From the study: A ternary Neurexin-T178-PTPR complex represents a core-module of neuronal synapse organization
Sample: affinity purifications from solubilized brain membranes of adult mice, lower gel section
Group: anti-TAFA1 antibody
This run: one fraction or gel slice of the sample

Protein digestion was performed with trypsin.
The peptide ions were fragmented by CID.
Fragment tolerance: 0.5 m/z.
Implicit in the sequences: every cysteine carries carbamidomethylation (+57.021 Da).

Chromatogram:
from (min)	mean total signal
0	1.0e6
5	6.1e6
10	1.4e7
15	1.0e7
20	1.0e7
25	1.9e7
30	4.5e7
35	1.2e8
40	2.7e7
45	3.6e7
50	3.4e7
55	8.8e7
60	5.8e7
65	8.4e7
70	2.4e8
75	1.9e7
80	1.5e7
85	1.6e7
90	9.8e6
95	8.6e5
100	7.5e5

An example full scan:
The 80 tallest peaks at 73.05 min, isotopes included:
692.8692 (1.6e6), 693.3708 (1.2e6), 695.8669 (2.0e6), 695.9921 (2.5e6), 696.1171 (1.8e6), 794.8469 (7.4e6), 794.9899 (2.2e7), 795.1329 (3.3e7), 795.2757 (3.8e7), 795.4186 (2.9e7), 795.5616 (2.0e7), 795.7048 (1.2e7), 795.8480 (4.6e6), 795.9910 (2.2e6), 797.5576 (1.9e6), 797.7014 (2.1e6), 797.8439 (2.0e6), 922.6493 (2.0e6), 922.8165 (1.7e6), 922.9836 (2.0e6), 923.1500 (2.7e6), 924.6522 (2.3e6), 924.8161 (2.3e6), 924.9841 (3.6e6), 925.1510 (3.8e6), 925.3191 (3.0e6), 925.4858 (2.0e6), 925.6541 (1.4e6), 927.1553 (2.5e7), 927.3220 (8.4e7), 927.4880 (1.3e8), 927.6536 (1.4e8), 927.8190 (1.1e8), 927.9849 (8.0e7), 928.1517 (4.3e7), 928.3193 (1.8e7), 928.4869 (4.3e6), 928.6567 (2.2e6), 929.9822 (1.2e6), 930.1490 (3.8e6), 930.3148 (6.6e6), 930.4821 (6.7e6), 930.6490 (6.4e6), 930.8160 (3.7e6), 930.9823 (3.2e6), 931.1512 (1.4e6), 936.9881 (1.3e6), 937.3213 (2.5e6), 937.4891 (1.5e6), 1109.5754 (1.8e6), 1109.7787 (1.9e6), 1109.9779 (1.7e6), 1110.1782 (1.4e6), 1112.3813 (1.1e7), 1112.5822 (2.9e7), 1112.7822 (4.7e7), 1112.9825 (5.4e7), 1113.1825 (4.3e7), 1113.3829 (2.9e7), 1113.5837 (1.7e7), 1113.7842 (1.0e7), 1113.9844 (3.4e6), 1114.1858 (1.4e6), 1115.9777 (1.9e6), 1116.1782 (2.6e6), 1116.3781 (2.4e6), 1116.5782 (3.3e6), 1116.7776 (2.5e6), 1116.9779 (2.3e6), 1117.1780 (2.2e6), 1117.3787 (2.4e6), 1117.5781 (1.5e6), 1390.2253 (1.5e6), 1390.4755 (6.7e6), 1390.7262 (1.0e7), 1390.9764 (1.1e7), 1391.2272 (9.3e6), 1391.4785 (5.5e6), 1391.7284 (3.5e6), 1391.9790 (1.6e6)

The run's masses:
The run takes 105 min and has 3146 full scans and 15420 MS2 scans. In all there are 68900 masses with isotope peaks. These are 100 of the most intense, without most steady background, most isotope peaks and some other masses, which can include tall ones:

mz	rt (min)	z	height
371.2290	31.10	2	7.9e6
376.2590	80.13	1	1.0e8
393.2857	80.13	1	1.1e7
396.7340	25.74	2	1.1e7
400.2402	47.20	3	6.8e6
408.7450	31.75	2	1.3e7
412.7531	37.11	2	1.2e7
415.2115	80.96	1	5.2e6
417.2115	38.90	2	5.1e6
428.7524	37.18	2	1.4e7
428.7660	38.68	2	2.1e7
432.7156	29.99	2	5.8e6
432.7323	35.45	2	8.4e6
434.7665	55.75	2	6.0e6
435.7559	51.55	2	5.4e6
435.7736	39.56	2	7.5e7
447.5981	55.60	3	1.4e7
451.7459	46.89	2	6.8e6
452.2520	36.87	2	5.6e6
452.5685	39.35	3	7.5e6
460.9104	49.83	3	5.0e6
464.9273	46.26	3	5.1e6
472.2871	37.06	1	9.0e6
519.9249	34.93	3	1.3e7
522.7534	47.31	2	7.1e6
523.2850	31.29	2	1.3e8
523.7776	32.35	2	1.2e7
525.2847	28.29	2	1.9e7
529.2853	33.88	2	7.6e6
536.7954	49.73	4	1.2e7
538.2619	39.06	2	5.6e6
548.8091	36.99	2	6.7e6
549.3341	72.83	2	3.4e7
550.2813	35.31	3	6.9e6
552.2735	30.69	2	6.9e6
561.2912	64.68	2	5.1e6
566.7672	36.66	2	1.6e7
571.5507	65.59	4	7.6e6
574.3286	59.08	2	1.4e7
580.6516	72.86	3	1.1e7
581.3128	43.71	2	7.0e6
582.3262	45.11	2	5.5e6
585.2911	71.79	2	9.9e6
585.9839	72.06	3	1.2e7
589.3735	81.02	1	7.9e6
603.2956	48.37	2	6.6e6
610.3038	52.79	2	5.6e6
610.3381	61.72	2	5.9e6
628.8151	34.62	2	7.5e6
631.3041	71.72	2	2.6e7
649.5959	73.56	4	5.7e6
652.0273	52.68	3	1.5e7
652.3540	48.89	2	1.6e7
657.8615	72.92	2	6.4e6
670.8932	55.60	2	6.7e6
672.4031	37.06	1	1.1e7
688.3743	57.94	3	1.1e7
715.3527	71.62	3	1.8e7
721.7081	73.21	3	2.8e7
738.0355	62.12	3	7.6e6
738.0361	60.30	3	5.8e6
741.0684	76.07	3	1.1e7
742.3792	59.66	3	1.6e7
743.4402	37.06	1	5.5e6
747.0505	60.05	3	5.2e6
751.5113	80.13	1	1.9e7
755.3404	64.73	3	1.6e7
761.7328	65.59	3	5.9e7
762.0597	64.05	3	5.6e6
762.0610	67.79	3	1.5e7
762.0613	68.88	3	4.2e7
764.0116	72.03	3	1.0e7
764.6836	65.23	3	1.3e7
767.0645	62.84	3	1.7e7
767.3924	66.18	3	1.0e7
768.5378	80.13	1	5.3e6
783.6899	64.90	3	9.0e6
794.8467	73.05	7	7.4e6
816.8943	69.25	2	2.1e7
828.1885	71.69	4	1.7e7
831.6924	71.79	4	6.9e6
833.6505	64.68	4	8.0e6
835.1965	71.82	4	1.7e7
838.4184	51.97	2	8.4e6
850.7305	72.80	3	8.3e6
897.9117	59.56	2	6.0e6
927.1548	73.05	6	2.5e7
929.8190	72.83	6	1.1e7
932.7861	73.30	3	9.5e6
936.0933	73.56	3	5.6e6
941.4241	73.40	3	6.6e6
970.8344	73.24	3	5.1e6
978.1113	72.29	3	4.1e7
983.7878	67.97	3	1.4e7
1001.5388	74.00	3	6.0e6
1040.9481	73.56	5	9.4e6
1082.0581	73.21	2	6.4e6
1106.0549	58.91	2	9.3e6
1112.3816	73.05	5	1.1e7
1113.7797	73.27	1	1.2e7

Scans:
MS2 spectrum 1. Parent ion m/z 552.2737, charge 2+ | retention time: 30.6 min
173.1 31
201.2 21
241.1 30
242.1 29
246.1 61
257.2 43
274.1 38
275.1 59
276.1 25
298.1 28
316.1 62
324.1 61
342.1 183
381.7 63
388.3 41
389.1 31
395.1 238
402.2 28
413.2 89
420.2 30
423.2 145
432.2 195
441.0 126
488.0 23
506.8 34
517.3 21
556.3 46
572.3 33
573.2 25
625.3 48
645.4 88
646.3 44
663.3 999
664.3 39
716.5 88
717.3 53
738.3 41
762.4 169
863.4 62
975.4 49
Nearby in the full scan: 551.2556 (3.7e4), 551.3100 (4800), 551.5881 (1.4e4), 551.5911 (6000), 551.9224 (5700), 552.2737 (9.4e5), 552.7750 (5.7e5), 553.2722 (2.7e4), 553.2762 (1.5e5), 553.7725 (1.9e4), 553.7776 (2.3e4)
Labelled peaks: 275.1: y2, 388.3: y3, 663.3: y5, 762.4: y6, 381.7: y6^2, 863.4: y7, 432.2: y7^2, 241.1: b2, 342.1: b3, 441.0: b4, 556.3: b5, 716.5: b6, 257.2: y2-H2O, 645.4: y5-H2O, 975.4: y8-NH3, 324.1: b3-H2O, 423.2: b4-H2O, 413.2: a4, 664.3: y5 isotope, 717.3: b6 isotope
Rank 1: (-17.03)-QETVDCLKK
Estimated probability: 0.99
From: Calcium/calmodulin-dependent protein kinase type II subunit alpha (Camk2a, P11798) (or a close relative)

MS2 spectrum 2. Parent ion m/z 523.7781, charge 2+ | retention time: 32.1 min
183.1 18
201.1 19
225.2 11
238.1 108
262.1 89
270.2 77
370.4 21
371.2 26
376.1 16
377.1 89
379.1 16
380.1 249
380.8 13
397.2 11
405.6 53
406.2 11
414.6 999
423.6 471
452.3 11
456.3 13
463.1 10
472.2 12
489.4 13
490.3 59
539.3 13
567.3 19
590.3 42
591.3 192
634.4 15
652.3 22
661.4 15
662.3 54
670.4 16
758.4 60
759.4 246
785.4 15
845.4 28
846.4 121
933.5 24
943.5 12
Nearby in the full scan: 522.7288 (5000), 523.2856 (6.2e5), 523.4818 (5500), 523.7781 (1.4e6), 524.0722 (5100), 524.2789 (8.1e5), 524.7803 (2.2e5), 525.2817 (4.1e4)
Labelled peaks: 262.1: y2, 377.1: y3, 490.3: y4, 591.3: y5, 662.3: y6, 759.4: y7, 380.1: y7^2, 846.4: y8, 423.6: y8^2, 933.5: y9, 785.4: b8, 371.2: y7-H2O^2, 414.6: y8-H2O^2, 270.2: b3-H2O, 652.3: b7-H2O
Rank 1: LSSPATLN(+0.98)SR
Estimated probability: 0.99
From: Trypsin (P00761, Sus scrofa), a common contaminant

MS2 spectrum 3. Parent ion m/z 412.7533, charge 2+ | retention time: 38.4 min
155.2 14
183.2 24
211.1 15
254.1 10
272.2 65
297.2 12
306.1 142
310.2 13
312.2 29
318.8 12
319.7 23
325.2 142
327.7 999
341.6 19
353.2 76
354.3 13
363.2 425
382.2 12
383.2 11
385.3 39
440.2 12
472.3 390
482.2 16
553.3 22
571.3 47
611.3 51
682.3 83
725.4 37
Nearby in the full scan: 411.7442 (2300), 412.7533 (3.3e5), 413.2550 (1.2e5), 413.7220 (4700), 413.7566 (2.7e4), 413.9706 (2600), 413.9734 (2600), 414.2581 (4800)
Labelled peaks: 385.3: y3, 325.2: b4-H2O
Rank 1: TAVAPLPR
Estimated probability: 0.65
Next best: TVAPALPR - 0.25
More than one peptide fits the precursor and some of the fragments.
From: Kelch repeat and BTB domain-containing protein 11 (Kbtbd11, Q8BNW9), if the peptide is right

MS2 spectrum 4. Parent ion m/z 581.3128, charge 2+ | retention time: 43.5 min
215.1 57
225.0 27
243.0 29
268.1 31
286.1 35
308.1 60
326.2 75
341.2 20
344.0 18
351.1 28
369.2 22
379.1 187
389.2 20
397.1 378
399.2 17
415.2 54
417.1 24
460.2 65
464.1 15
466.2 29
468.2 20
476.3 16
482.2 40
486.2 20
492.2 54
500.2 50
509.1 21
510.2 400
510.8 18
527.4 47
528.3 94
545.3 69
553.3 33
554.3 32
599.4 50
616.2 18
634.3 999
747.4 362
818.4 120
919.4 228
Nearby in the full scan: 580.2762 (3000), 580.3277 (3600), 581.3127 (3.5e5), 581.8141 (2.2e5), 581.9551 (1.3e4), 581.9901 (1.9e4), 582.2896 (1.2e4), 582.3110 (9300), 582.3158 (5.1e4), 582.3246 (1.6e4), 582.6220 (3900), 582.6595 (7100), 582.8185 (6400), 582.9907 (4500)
Labelled peaks: 379.1: y3, 466.2: y4, 634.3: y6, 747.4: y7, 818.4: y8, 919.4: y9, 460.2: y9^2, 243.0: b2, 415.2: b4, 528.3: b5, 599.4: b6, 545.3: y5-H2O, 616.2: y6-H2O, 326.2: b3-H2O, 397.1: b4-H2O, 510.2: b5-H2O, 215.1: a2, 500.2: a5
Rank 1: EITALAPSTMK
Estimated probability: 0.99
From: Actin, cytoplasmic 2 (Actg1, P63260) (or a close relative)

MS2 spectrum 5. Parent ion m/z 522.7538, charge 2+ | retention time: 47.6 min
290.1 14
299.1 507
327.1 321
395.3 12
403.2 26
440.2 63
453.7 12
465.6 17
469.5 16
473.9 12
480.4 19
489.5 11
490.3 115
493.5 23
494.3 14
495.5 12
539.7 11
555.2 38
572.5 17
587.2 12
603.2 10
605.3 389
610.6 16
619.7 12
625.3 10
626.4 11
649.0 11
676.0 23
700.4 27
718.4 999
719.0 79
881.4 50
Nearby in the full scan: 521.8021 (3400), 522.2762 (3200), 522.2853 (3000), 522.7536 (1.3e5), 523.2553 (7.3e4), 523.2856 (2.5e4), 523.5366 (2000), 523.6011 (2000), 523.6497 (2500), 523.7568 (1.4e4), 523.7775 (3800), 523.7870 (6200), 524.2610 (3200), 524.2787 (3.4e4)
Labelled peaks: 290.1: y2, 403.2: y3, 490.3: y4, 605.3: y5, 718.4: y6, 881.4: y7, 327.1: b2, 440.2: b3, 555.2: b4, 700.4: y6-H2O, 299.1: a2
Rank 1: YYLDSLDR
Estimated probability: 0.99
From: Guanine nucleotide-binding protein G(o) subunit alpha (Gnao1, P18872)

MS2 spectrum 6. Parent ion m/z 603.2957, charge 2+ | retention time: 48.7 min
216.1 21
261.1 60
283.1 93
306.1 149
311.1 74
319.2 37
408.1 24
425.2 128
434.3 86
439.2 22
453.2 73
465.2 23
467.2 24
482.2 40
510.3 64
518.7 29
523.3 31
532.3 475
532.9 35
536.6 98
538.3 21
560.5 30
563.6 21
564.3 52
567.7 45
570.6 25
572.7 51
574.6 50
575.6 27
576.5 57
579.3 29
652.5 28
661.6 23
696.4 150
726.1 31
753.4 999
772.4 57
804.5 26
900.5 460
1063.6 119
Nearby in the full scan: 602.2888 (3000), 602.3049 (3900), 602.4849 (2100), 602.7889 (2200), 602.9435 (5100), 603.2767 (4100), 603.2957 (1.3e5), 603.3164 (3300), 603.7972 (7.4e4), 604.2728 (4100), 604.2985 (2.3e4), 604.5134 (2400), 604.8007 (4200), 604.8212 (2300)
Labelled peaks: 319.2: y3, 434.3: y4, 696.4: y6, 753.4: y7, 900.5: y8, 1063.6: y9, 532.3: y9^2, 306.1: b3, 453.2: b4, 510.3: b5, 772.4: b7, 579.3: y5-H2O, 425.2: a4, 482.2: a5
Rank 1: AAYFGVYDTAK
Estimated probability: 0.99
From: ADP/ATP translocase 1 (Slc25a4, P48962)

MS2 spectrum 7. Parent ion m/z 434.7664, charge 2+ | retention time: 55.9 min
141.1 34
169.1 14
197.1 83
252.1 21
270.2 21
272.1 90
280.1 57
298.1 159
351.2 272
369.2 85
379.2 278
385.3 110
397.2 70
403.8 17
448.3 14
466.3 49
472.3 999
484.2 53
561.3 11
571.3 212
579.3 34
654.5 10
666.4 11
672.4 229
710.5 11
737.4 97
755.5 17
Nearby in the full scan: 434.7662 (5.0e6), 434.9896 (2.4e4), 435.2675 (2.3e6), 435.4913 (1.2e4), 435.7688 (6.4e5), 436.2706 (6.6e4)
Labelled peaks: 272.1: y2, 472.3: y4, 571.3: y5, 298.1: b3, 397.2: b4, 737.4: y7-H2O, 280.1: b3-H2O, 379.2: b4-H2O, 579.3: b6-H2O, 270.2: a3, 369.2: a4 or y7-H2O^2
Rank 1: LSPVISPR
Estimated probability: 0.70
Next best: LSPVSIPR - 0.10; SLPVLSPR - 0.10
From: Phosphodiesterase (Pde4d, F6QFD1), if the peptide is right

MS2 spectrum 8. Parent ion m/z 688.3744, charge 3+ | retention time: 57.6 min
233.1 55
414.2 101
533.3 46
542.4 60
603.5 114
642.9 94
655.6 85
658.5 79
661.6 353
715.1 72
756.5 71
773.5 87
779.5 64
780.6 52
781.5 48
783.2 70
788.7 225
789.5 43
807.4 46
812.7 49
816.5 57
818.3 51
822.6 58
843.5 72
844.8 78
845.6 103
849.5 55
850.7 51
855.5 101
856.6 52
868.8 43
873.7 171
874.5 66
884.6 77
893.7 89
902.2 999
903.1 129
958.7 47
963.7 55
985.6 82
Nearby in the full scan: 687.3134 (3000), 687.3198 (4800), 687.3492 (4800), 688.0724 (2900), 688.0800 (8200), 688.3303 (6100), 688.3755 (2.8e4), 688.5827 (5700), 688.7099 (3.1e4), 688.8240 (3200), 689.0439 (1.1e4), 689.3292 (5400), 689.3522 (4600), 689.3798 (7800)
Labelled peaks: 773.5: y7, 658.5: y11^2, 715.1: y12^2, 873.7: y15^2, 902.2: y16^2, 958.7: y17^2, 756.5: y7-NH3, 884.6: y8-NH3, 233.1: a2, 788.7: y13^2 or b14^2
Rank 1: M(+15.99)IGGLFIYNHKGEVLISR
Estimated probability: 0.90
From: AP-2 complex subunit mu (Ap2m1, P84091)

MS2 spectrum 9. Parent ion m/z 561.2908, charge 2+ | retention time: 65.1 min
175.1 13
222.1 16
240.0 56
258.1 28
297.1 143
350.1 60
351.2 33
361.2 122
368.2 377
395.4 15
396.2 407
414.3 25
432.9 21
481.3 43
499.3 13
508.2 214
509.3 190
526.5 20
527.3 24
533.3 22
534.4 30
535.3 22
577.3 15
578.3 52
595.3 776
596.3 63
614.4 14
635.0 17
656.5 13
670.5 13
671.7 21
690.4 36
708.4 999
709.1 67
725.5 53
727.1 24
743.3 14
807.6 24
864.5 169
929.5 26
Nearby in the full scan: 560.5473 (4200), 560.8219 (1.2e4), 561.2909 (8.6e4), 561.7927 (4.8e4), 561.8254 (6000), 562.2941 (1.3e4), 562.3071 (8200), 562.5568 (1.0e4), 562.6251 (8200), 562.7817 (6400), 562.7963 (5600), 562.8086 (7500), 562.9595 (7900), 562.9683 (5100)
Labelled peaks: 175.1: y1, 361.2: y2, 508.2: y3, 595.3: y4, 708.4: y5, 807.6: y6, 864.5: y7, 432.9: y7^2, 258.1: b2, 414.3: b4, 527.3: b5, 614.4: b6, 577.3: y4-H2O, 578.3: y4-NH3, 690.4: y5-H2O, 240.0: b2-H2O, 297.1: b3-H2O, 396.2: b4-H2O, 929.5: b8-H2O
Rank 1: EQGVLSFWR
Estimated probability: 0.99
From: ADP/ATP translocase 2 (Slc25a5, P51881)

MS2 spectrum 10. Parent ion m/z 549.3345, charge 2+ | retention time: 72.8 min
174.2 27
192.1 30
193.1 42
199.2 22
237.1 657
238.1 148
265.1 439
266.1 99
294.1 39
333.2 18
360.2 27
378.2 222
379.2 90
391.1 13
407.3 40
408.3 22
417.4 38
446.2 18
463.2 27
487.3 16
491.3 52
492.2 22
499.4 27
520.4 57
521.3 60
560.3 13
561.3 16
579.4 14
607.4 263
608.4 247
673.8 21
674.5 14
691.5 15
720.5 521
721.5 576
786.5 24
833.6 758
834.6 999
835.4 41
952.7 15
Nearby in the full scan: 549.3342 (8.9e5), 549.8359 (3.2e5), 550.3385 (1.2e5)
Labelled peaks: 294.1: y2, 407.3: y3, 520.4: y4, 607.4: y5, 720.5: y6, 833.6: y7, 417.4: y7^2, 265.1: b2, 378.2: b3, 491.3: b4, 691.5: b6, 360.2: b3-H2O, 560.3: b5-H2O, 786.5: b7-H2O, 237.1: a2, 463.2: a4, 492.2: b4 isotope
Rank 1: TYIISILFK
Estimated probability: 0.99
From: Gap junction alpha-1 protein (Gja1, P23242) (or a close relative)

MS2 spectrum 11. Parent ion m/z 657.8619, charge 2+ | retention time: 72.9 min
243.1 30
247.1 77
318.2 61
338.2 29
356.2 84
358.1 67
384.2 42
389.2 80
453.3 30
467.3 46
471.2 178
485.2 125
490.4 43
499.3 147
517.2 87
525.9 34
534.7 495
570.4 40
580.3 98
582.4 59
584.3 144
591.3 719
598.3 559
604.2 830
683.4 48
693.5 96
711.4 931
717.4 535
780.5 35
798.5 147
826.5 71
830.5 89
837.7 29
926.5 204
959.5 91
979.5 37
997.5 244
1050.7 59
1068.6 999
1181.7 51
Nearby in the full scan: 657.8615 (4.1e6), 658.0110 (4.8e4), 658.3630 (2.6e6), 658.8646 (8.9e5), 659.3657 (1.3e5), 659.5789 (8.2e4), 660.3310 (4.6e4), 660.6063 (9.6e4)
Labelled peaks: 247.1: y2, 318.2: y3, 389.2: y4, 517.2: y6, 604.2: y7, 717.4: y8, 830.5: y9, 959.5: y10, 243.1: b2, 356.2: b3, 485.2: b4, 598.3: b5, 711.4: b6, 798.5: b7, 926.5: b9, 997.5: b10, 1068.6: b11, 1181.7: b12, 499.3: y6-H2O, 338.2: b3-H2O, 467.3: b4-H2O, 580.3: b5-H2O, 693.5: b6-H2O, 780.5: b7-H2O, 979.5: b10-H2O, 1050.7: b11-H2O, 570.4: a5, 683.4: a6
Rank 1: ELIEIISGAAALD
Estimated probability: 0.99
From: ATP synthase F(1) complex subunit gamma, mitochondrial (Atp5f1c, Q91VR2)

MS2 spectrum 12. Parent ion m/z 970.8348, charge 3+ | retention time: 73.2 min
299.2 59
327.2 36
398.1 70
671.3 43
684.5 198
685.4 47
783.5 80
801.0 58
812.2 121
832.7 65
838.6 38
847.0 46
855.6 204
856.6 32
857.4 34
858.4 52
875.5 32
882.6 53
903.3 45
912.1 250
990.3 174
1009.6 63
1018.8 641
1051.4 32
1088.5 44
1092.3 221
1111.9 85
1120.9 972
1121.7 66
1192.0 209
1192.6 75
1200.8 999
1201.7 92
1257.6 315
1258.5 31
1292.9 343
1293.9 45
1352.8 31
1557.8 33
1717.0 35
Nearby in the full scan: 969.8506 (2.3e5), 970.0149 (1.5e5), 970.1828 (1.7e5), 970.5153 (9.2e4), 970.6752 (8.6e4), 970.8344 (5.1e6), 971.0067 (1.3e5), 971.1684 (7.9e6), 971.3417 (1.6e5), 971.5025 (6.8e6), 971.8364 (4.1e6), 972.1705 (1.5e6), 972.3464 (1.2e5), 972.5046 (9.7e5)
Labelled peaks: 684.5: y6, 783.5: y7, 882.6: y8, 812.2: y15^2, 855.6: y16^2, 912.1: y17^2, 990.3: y19^2, 1018.8: y20^2, 1092.3: y21^2, 1120.9: y22^2, 1200.8: y23^2, 1257.6: y24^2, 838.6: y24^3, 327.2: b2, 398.1: b3, 671.3: b5, 875.5: b7, 1088.5: b10, 903.3: y17-H2O^2, 1009.6: y20-H2O^2, 1111.9: y22-H2O^2, 857.4: b7-H2O, 858.4: b7-NH3, 299.2: a2, 1292.9: y25^2 or y12, 685.4: y6 isotope
Rank 1: YYALCGFGGVLSCGLTHTAVVPLDLVK
Estimated probability: 0.99
From: Solute carrier family 25 member 3 (Slc25a3, Q8VEM8)

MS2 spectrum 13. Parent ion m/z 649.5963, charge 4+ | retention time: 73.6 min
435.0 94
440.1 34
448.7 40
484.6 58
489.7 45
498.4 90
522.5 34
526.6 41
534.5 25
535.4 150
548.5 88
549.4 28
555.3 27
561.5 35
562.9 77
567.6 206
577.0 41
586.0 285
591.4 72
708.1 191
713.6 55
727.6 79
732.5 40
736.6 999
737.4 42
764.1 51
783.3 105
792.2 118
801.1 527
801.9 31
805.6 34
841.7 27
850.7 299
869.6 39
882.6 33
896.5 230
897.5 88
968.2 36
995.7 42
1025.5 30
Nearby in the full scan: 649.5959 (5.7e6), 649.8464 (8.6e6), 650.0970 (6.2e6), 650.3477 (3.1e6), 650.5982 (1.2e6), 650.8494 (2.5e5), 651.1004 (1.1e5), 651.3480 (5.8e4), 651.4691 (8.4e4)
Labelled peaks: 548.5: y5, 732.5: y7, 869.6: y8, 535.4: y10^2, 586.0: y11^2, 708.1: y13^2, 736.6: y14^2, 801.1: y15^2, 850.7: y16^2, 567.6: y16^3, 783.3: b7, 896.5: b8, 995.7: b9, 498.4: b9^2, 562.9: b10^2, 591.4: b11^2, 713.6: b13^2, 764.1: b14^2, 968.2: b18^2, 792.2: y15-H2O^2, 549.4: y5 isotope, 897.5: b8 isotope
Rank 1: VIHDNFGIVEGLMTTVHAITATQK
Estimated probability: 0.90
From: Glyceraldehyde-3-phosphate dehydrogenase (Gapdh, P16858)

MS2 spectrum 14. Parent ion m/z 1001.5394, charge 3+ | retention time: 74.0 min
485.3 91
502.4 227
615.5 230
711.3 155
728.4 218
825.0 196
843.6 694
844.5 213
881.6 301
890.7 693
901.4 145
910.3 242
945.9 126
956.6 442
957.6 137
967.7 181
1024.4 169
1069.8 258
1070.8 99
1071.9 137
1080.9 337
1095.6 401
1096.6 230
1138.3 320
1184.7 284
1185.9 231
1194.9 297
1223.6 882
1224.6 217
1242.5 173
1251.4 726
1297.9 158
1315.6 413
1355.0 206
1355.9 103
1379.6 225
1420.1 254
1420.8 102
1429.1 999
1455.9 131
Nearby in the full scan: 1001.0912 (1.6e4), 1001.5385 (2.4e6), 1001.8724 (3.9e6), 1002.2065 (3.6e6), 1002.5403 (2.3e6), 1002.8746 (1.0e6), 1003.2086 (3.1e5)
Labelled peaks: 502.4: y4, 615.5: y5, 843.6: y7, 956.6: y8, 1069.8: y9, 1184.7: y10, 1355.0: y12, 1455.9: y13, 890.7: y16^2, 881.6: b9, 1095.6: b11, 1223.6: b12, 825.0: b16^2, 910.3: b18^2, 967.7: b19^2, 1024.4: b20^2, 1080.9: b21^2, 1138.3: b22^2, 1194.9: b23^2, 1251.4: b24^2, 1315.6: b25^2, 1379.6: b26^2, 1429.1: b27^2, 485.3: y4-NH3, 945.9: y17-H2O^2, 1071.9: b21-H2O^2, 1242.5: b24-H2O^2, 728.4: y6 or y13^2, 1297.9: y11 or y24^2, 844.5: y7 isotope, 957.6: y8 isotope, 1070.8: y9 isotope, 1096.6: b11 isotope, 1185.9: y10 isotope, 1224.6: b12 isotope, 1355.9: y12 isotope
Rank 1: AHVTLGCAADVQPVQTGLDLLDILQQVK
Estimated probability: 0.99
From: 2',3'-cyclic-nucleotide 3'-phosphodiesterase (Cnp, P16330)

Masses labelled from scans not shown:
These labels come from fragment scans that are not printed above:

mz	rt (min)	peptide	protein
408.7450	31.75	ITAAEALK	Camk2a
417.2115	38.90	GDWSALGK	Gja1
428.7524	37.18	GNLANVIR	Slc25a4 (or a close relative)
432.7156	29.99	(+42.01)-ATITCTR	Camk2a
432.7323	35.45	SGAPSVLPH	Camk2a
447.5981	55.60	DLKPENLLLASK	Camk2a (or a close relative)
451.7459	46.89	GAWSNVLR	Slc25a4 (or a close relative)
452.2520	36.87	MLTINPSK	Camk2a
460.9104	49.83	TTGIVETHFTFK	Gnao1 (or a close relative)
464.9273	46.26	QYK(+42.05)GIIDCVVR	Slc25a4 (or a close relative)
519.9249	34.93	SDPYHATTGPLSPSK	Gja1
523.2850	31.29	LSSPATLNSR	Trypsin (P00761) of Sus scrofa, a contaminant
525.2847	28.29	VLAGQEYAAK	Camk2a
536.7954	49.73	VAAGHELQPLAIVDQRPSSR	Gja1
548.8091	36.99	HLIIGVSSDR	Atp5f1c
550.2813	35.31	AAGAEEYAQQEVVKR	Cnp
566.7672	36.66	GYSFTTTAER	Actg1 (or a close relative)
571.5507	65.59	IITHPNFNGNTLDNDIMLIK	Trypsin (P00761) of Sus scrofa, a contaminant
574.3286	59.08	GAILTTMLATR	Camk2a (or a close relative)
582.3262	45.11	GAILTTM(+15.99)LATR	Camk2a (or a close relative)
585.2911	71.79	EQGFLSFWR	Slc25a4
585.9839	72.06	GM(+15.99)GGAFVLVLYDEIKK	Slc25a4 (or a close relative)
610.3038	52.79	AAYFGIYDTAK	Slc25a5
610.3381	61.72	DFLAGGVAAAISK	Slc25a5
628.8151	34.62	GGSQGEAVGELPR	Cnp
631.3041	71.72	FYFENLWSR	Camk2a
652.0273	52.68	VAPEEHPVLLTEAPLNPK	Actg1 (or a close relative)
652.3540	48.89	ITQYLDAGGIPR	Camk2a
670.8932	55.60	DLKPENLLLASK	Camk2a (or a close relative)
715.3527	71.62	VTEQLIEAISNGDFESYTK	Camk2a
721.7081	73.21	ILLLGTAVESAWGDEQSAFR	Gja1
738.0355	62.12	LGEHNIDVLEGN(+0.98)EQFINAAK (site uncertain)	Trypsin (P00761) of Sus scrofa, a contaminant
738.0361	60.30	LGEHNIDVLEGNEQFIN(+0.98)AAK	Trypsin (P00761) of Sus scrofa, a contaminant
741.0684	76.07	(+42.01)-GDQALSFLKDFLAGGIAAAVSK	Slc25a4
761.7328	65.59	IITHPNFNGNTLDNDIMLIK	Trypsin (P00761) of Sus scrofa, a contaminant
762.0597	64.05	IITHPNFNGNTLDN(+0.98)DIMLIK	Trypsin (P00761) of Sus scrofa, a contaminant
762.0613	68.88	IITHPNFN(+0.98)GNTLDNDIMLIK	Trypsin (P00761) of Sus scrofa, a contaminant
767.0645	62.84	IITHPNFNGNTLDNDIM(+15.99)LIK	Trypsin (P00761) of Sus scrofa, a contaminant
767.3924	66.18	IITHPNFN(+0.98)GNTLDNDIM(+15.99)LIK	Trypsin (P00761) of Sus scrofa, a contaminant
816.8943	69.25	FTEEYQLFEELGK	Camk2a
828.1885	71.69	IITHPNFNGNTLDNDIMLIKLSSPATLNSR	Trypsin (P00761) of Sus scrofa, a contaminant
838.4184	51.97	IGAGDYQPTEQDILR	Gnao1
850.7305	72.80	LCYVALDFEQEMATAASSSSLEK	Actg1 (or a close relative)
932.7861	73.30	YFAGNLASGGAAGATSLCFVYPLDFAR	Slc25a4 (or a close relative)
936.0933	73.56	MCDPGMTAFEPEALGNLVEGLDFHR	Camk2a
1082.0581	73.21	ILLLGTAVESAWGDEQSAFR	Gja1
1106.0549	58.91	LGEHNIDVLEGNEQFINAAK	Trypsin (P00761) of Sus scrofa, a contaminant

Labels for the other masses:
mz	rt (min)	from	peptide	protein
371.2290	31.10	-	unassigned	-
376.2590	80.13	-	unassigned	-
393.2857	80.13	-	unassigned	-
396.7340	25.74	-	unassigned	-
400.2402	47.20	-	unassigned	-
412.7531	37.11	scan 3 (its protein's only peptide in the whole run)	TAVAPLPR (uncertain)	Kbtbd11, if the peptide is right (rests on one peptide)
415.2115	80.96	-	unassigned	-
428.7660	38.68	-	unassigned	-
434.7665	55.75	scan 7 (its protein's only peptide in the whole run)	LSPVISPR (uncertain)	Pde4d, if the peptide is right (rests on one peptide)
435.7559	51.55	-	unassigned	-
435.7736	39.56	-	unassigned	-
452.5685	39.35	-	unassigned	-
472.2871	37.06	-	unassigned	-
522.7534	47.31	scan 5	YYLDSLDR	Gnao1
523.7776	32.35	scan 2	LSSPATLN(+0.98)SR	Trypsin (P00761) of Sus scrofa, a contaminant
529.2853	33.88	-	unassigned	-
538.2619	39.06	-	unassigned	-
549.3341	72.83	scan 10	TYIISILFK	Gja1 (or a close relative)
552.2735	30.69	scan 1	(-17.03)-QETVDCLKK	Camk2a (or a close relative)
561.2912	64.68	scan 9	EQGVLSFWR	Slc25a5
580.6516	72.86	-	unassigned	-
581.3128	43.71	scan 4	EITALAPSTMK	Actg1 (or a close relative)
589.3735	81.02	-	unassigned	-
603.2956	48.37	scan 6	AAYFGVYDTAK	Slc25a4
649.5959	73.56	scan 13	VIHDNFGIVEGLMTTVHAITATQK	Gapdh
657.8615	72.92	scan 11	ELIEIISGAAALD	Atp5f1c
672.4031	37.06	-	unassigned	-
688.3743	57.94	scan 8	M(+15.99)IGGLFIYNHKGEVLISR	Ap2m1
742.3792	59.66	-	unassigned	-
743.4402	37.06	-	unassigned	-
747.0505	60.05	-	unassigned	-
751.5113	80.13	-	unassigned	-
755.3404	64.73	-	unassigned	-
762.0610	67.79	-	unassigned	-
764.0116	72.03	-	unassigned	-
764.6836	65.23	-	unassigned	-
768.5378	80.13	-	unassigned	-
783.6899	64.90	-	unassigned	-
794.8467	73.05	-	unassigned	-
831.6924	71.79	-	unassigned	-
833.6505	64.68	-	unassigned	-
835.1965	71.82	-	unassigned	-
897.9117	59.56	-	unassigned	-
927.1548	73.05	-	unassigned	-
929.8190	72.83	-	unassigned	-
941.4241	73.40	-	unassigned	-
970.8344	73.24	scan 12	YYALCGFGGVLSCGLTHTAVVPLDLVK	Slc25a3
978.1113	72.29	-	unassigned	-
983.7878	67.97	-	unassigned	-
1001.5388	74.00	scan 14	AHVTLGCAADVQPVQTGLDLLDILQQVK	Cnp
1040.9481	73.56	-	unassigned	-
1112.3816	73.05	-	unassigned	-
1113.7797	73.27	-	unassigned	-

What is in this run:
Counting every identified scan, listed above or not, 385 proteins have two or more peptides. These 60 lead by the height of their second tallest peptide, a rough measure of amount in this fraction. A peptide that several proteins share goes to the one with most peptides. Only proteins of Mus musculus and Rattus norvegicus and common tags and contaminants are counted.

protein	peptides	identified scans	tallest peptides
Trypsin (P00761, Sus scrofa), a common contaminant	30	403	1.7e8 1.4e8 1.3e8
Gap junction alpha-1 protein (Gja1, P23242)	43	249	3.4e7 2.8e7 1.4e7
Calcium/calmodulin-dependent protein kinase type II subunit alpha (Camk2a, P11798)	44	236	2.6e7 2.1e7 1.9e7
Actin, cytoplasmic 2 (Actg1, P63260)	41	170	1.6e7 1.5e7 1.1e7
ADP/ATP translocase 1 (Slc25a4, P48962)	39	99	1.4e7 1.2e7 1.2e7
Guanine nucleotide-binding protein G(o) subunit alpha (Gnao1, P18872)	36	112	8.7e6 8.4e6 7.1e6
2',3'-cyclic-nucleotide 3'-phosphodiesterase (Cnp, P16330)	45	123	7.5e6 6.9e6 6.0e6
ATP synthase F(1) complex subunit gamma, mitochondrial (Atp5f1c, Q91VR2)	14	38	6.7e6 6.4e6 2.9e6
ADP/ATP translocase 2 (Slc25a5, P51881)	17	46	5.9e6 5.6e6 5.1e6
Solute carrier family 25 member 3 (Slc25a3, Q8VEM8)	20	54	5.1e6 3.5e6 3.2e6
Glyceraldehyde-3-phosphate dehydrogenase (Gapdh, P16858)	27	68	5.7e6 3.2e6 2.0e6
Ras-related protein Rab-3A (Rab3a, P63011)	14	37	2.6e6 2.3e6 2.0e6
Complement C1q subcomponent subunit B (C1qb, P14106)	6	13	2.6e6 2.3e6 1.4e6
Mitochondrial 2-oxoglutarate/malate carrier protein (Slc25a11, Q9CR62)	19	32	3.6e6 2.1e6 1.2e6
Keratin, type II cytoskeletal 1 (KRT1, P04264, Homo sapiens), a common contaminant	49	81	4.1e6 1.8e6 1.6e6
Complement C1q subcomponent subunit A (C1qa, P98086)	9	20	2.1e6 1.6e6 1.5e6
Alpha-S1-casein (CSN1S1, P02662, Bos taurus), a common contaminant	6	7	2.1e6 1.6e6 1.6e5
Complement C1q subcomponent subunit C (C1qc, Q02105)	7	20	2.1e6 1.5e6 7.6e5
Acetyl-CoA acetyltransferase, mitochondrial (Acat1, Q8QZT1)	20	44	1.5e6 1.2e6 9.9e5
Cytochrome b-c1 complex subunit 2, mitochondrial (Uqcrc2, Q9DB77)	22	39	1.3e6 1.2e6 9.8e5
Sideroflexin-3 (Sfxn3, Q91V61)	17	30	2.0e6 1.2e6 1.2e6
Myelin proteolipid protein (Plp1, P60202)	8	12	1.5e6 1.2e6 8.9e5
Keratin, type I cytoskeletal 10 (KRT10, P13645, Homo sapiens), a common contaminant	33	49	1.2e6 1.1e6 1.1e6
Myelin basic protein (Mbp, P02688, Rattus norvegicus)	10	22	2.1e6 1.0e6 8.4e5
Keratin, type I cytoskeletal 9 (KRT9, P35527, Homo sapiens), a common contaminant	38	55	1.4e6 9.9e5 9.4e5
Guanine nucleotide-binding protein G(z) subunit alpha (Gnaz, O70443)	17	20	1.1e6 8.9e5 2.5e5
Protein FAM81A (Fam81a, Q3UXZ6)	23	37	1.1e6 8.7e5 8.3e5
Alpha-1,3/1,6-mannosyltransferase ALG2 (Alg2, Q9DBE8)	17	20	1.2e6 8.1e5 4.9e5
BTB/POZ domain-containing adapter for CUL3-mediated RhoA degradation protein 1 (Kctd13, Q8BGV7)	11	15	8.5e5 8.1e5 5.0e5
Mitochondrial glutamate carrier 1 (Slc25a22, Q9D6M3)	18	28	8.0e5 7.9e5 7.2e5
Mitochondrial import inner membrane translocase subunit TIM50 (Timm50, Q9D880)	11	15	1.8e6 7.9e5 4.2e5
D-beta-hydroxybutyrate dehydrogenase, mitochondrial (Bdh1, Q80XN0)	17	26	7.9e5 7.8e5 6.7e5
Sodium/potassium-transporting ATPase subunit beta-1 (Atp1b1, P14094)	8	13	1.2e6 7.6e5 5.3e5
Non-selective voltage-gated ion channel VDAC1 (Vdac1, Q60932)	14	19	7.0e5 6.9e5 5.2e5
AP-2 complex subunit mu (Ap2m1, P84091)	22	29	1.1e7 6.8e5 5.0e5
BTB/POZ domain-containing adapter for CUL3-mediated RhoA degradation protein 2 (Tnfaip1, O70479)	23	31	9.7e5 6.5e5 4.1e5
BTB/POZ domain-containing adapter for CUL3-mediated RhoA degradation protein 3 (Kctd10, Q922M3)	13	22	6.8e5 6.2e5 5.8e5
NADH dehydrogenase [ubiquinone] 1 alpha subcomplex subunit 10, mitochondrial (Ndufa10, Q99LC3)	13	16	6.0e5 5.9e5 2.6e5
Elongation factor Tu, mitochondrial (Tufm, Q8BFR5)	19	24	7.3e5 5.7e5 5.0e5
Very-long-chain enoyl-CoA reductase (Tecr, Q9CY27)	14	20	5.7e5 5.6e5 4.4e5
Glial fibrillary acidic protein (Gfap, P03995)	30	38	5.7e5 5.4e5 4.2e5
Cerebellin-1 (Cbln1, Q9R171)	8	11	1.1e6 5.4e5 1.7e5
Non-selective voltage-gated ion channel VDAC2 (Vdac2, Q60930)	11	12	5.7e5 5.3e5 4.7e5
Large ribosomal subunit protein uL10 (Rplp0, P14869)	9	13	7.7e5 5.2e5 3.3e5
Guanine nucleotide-binding protein G(I)/G(S)/G(T) subunit beta-1 (Gnb1, P62874)	10	11	6.5e5 5.2e5 3.4e5
Interferon-inducible double-stranded RNA-dependent protein kinase activator A (Prkra, Q9WTX2)	15	19	9.0e5 5.1e5 4.8e5
Isocitrate dehydrogenase [NAD] subunit gamma 1, mitochondrial (Idh3g, P70404)	9	14	5.1e5 5.0e5 2.2e5
Isocitrate dehydrogenase [NAD] subunit, mitochondrial (Idh3b, Q91VA7)	20	33	6.5e5 4.9e5 3.9e5
Homer protein homolog 1 (Homer1, Q9Z2Y3)	26	34	7.9e5 4.7e5 4.6e5
Ubiquitin-ribosomal protein eS31 fusion protein (Rps27a, P62983) (or a close relative)	4	8	4.8e5 4.7e5 1.0e5
Guanine nucleotide-binding protein G(i) subunit alpha-2 (Gnai2, P08752)	18	28	5.8e5 4.6e5 3.5e5
Elongation factor 1-alpha 1 (Eef1a1, P10126)	17	28	1.1e6 4.5e5 4.3e5
Cytochrome c oxidase subunit NDUFA4 (Ndufa4, Q62425)	6	6	4.4e5 4.4e5 1.1e5
ATP synthase F(0) complex subunit f, mitochondrial (Atp5mf, P56135)	3	4	6.7e5 4.3e5 5.5e4
F-actin-capping protein subunit alpha-2 (Capza2, P47754)	15	20	8.4e5 4.2e5 3.9e5
14-3-3 protein gamma (Ywhag, P61982)	12	17	5.8e5 4.1e5 3.2e5
Cytochrome c1, heme protein, mitochondrial (Cyc1, Q9D0M3)	9	12	4.6e5 4.1e5 2.9e5
Keratin, type I cytoskeletal 14 (KRT14, P02533, Homo sapiens), a common contaminant	21	25	6.0e5 4.0e5 2.8e5
Non-selective voltage-gated ion channel VDAC3 (Vdac3, Q60931)	11	16	6.2e5 4.0e5 2.6e5
Neurexin-3 (Nrxn3, Q6P9K9)	12	17	6.6e5 3.9e5 3.4e5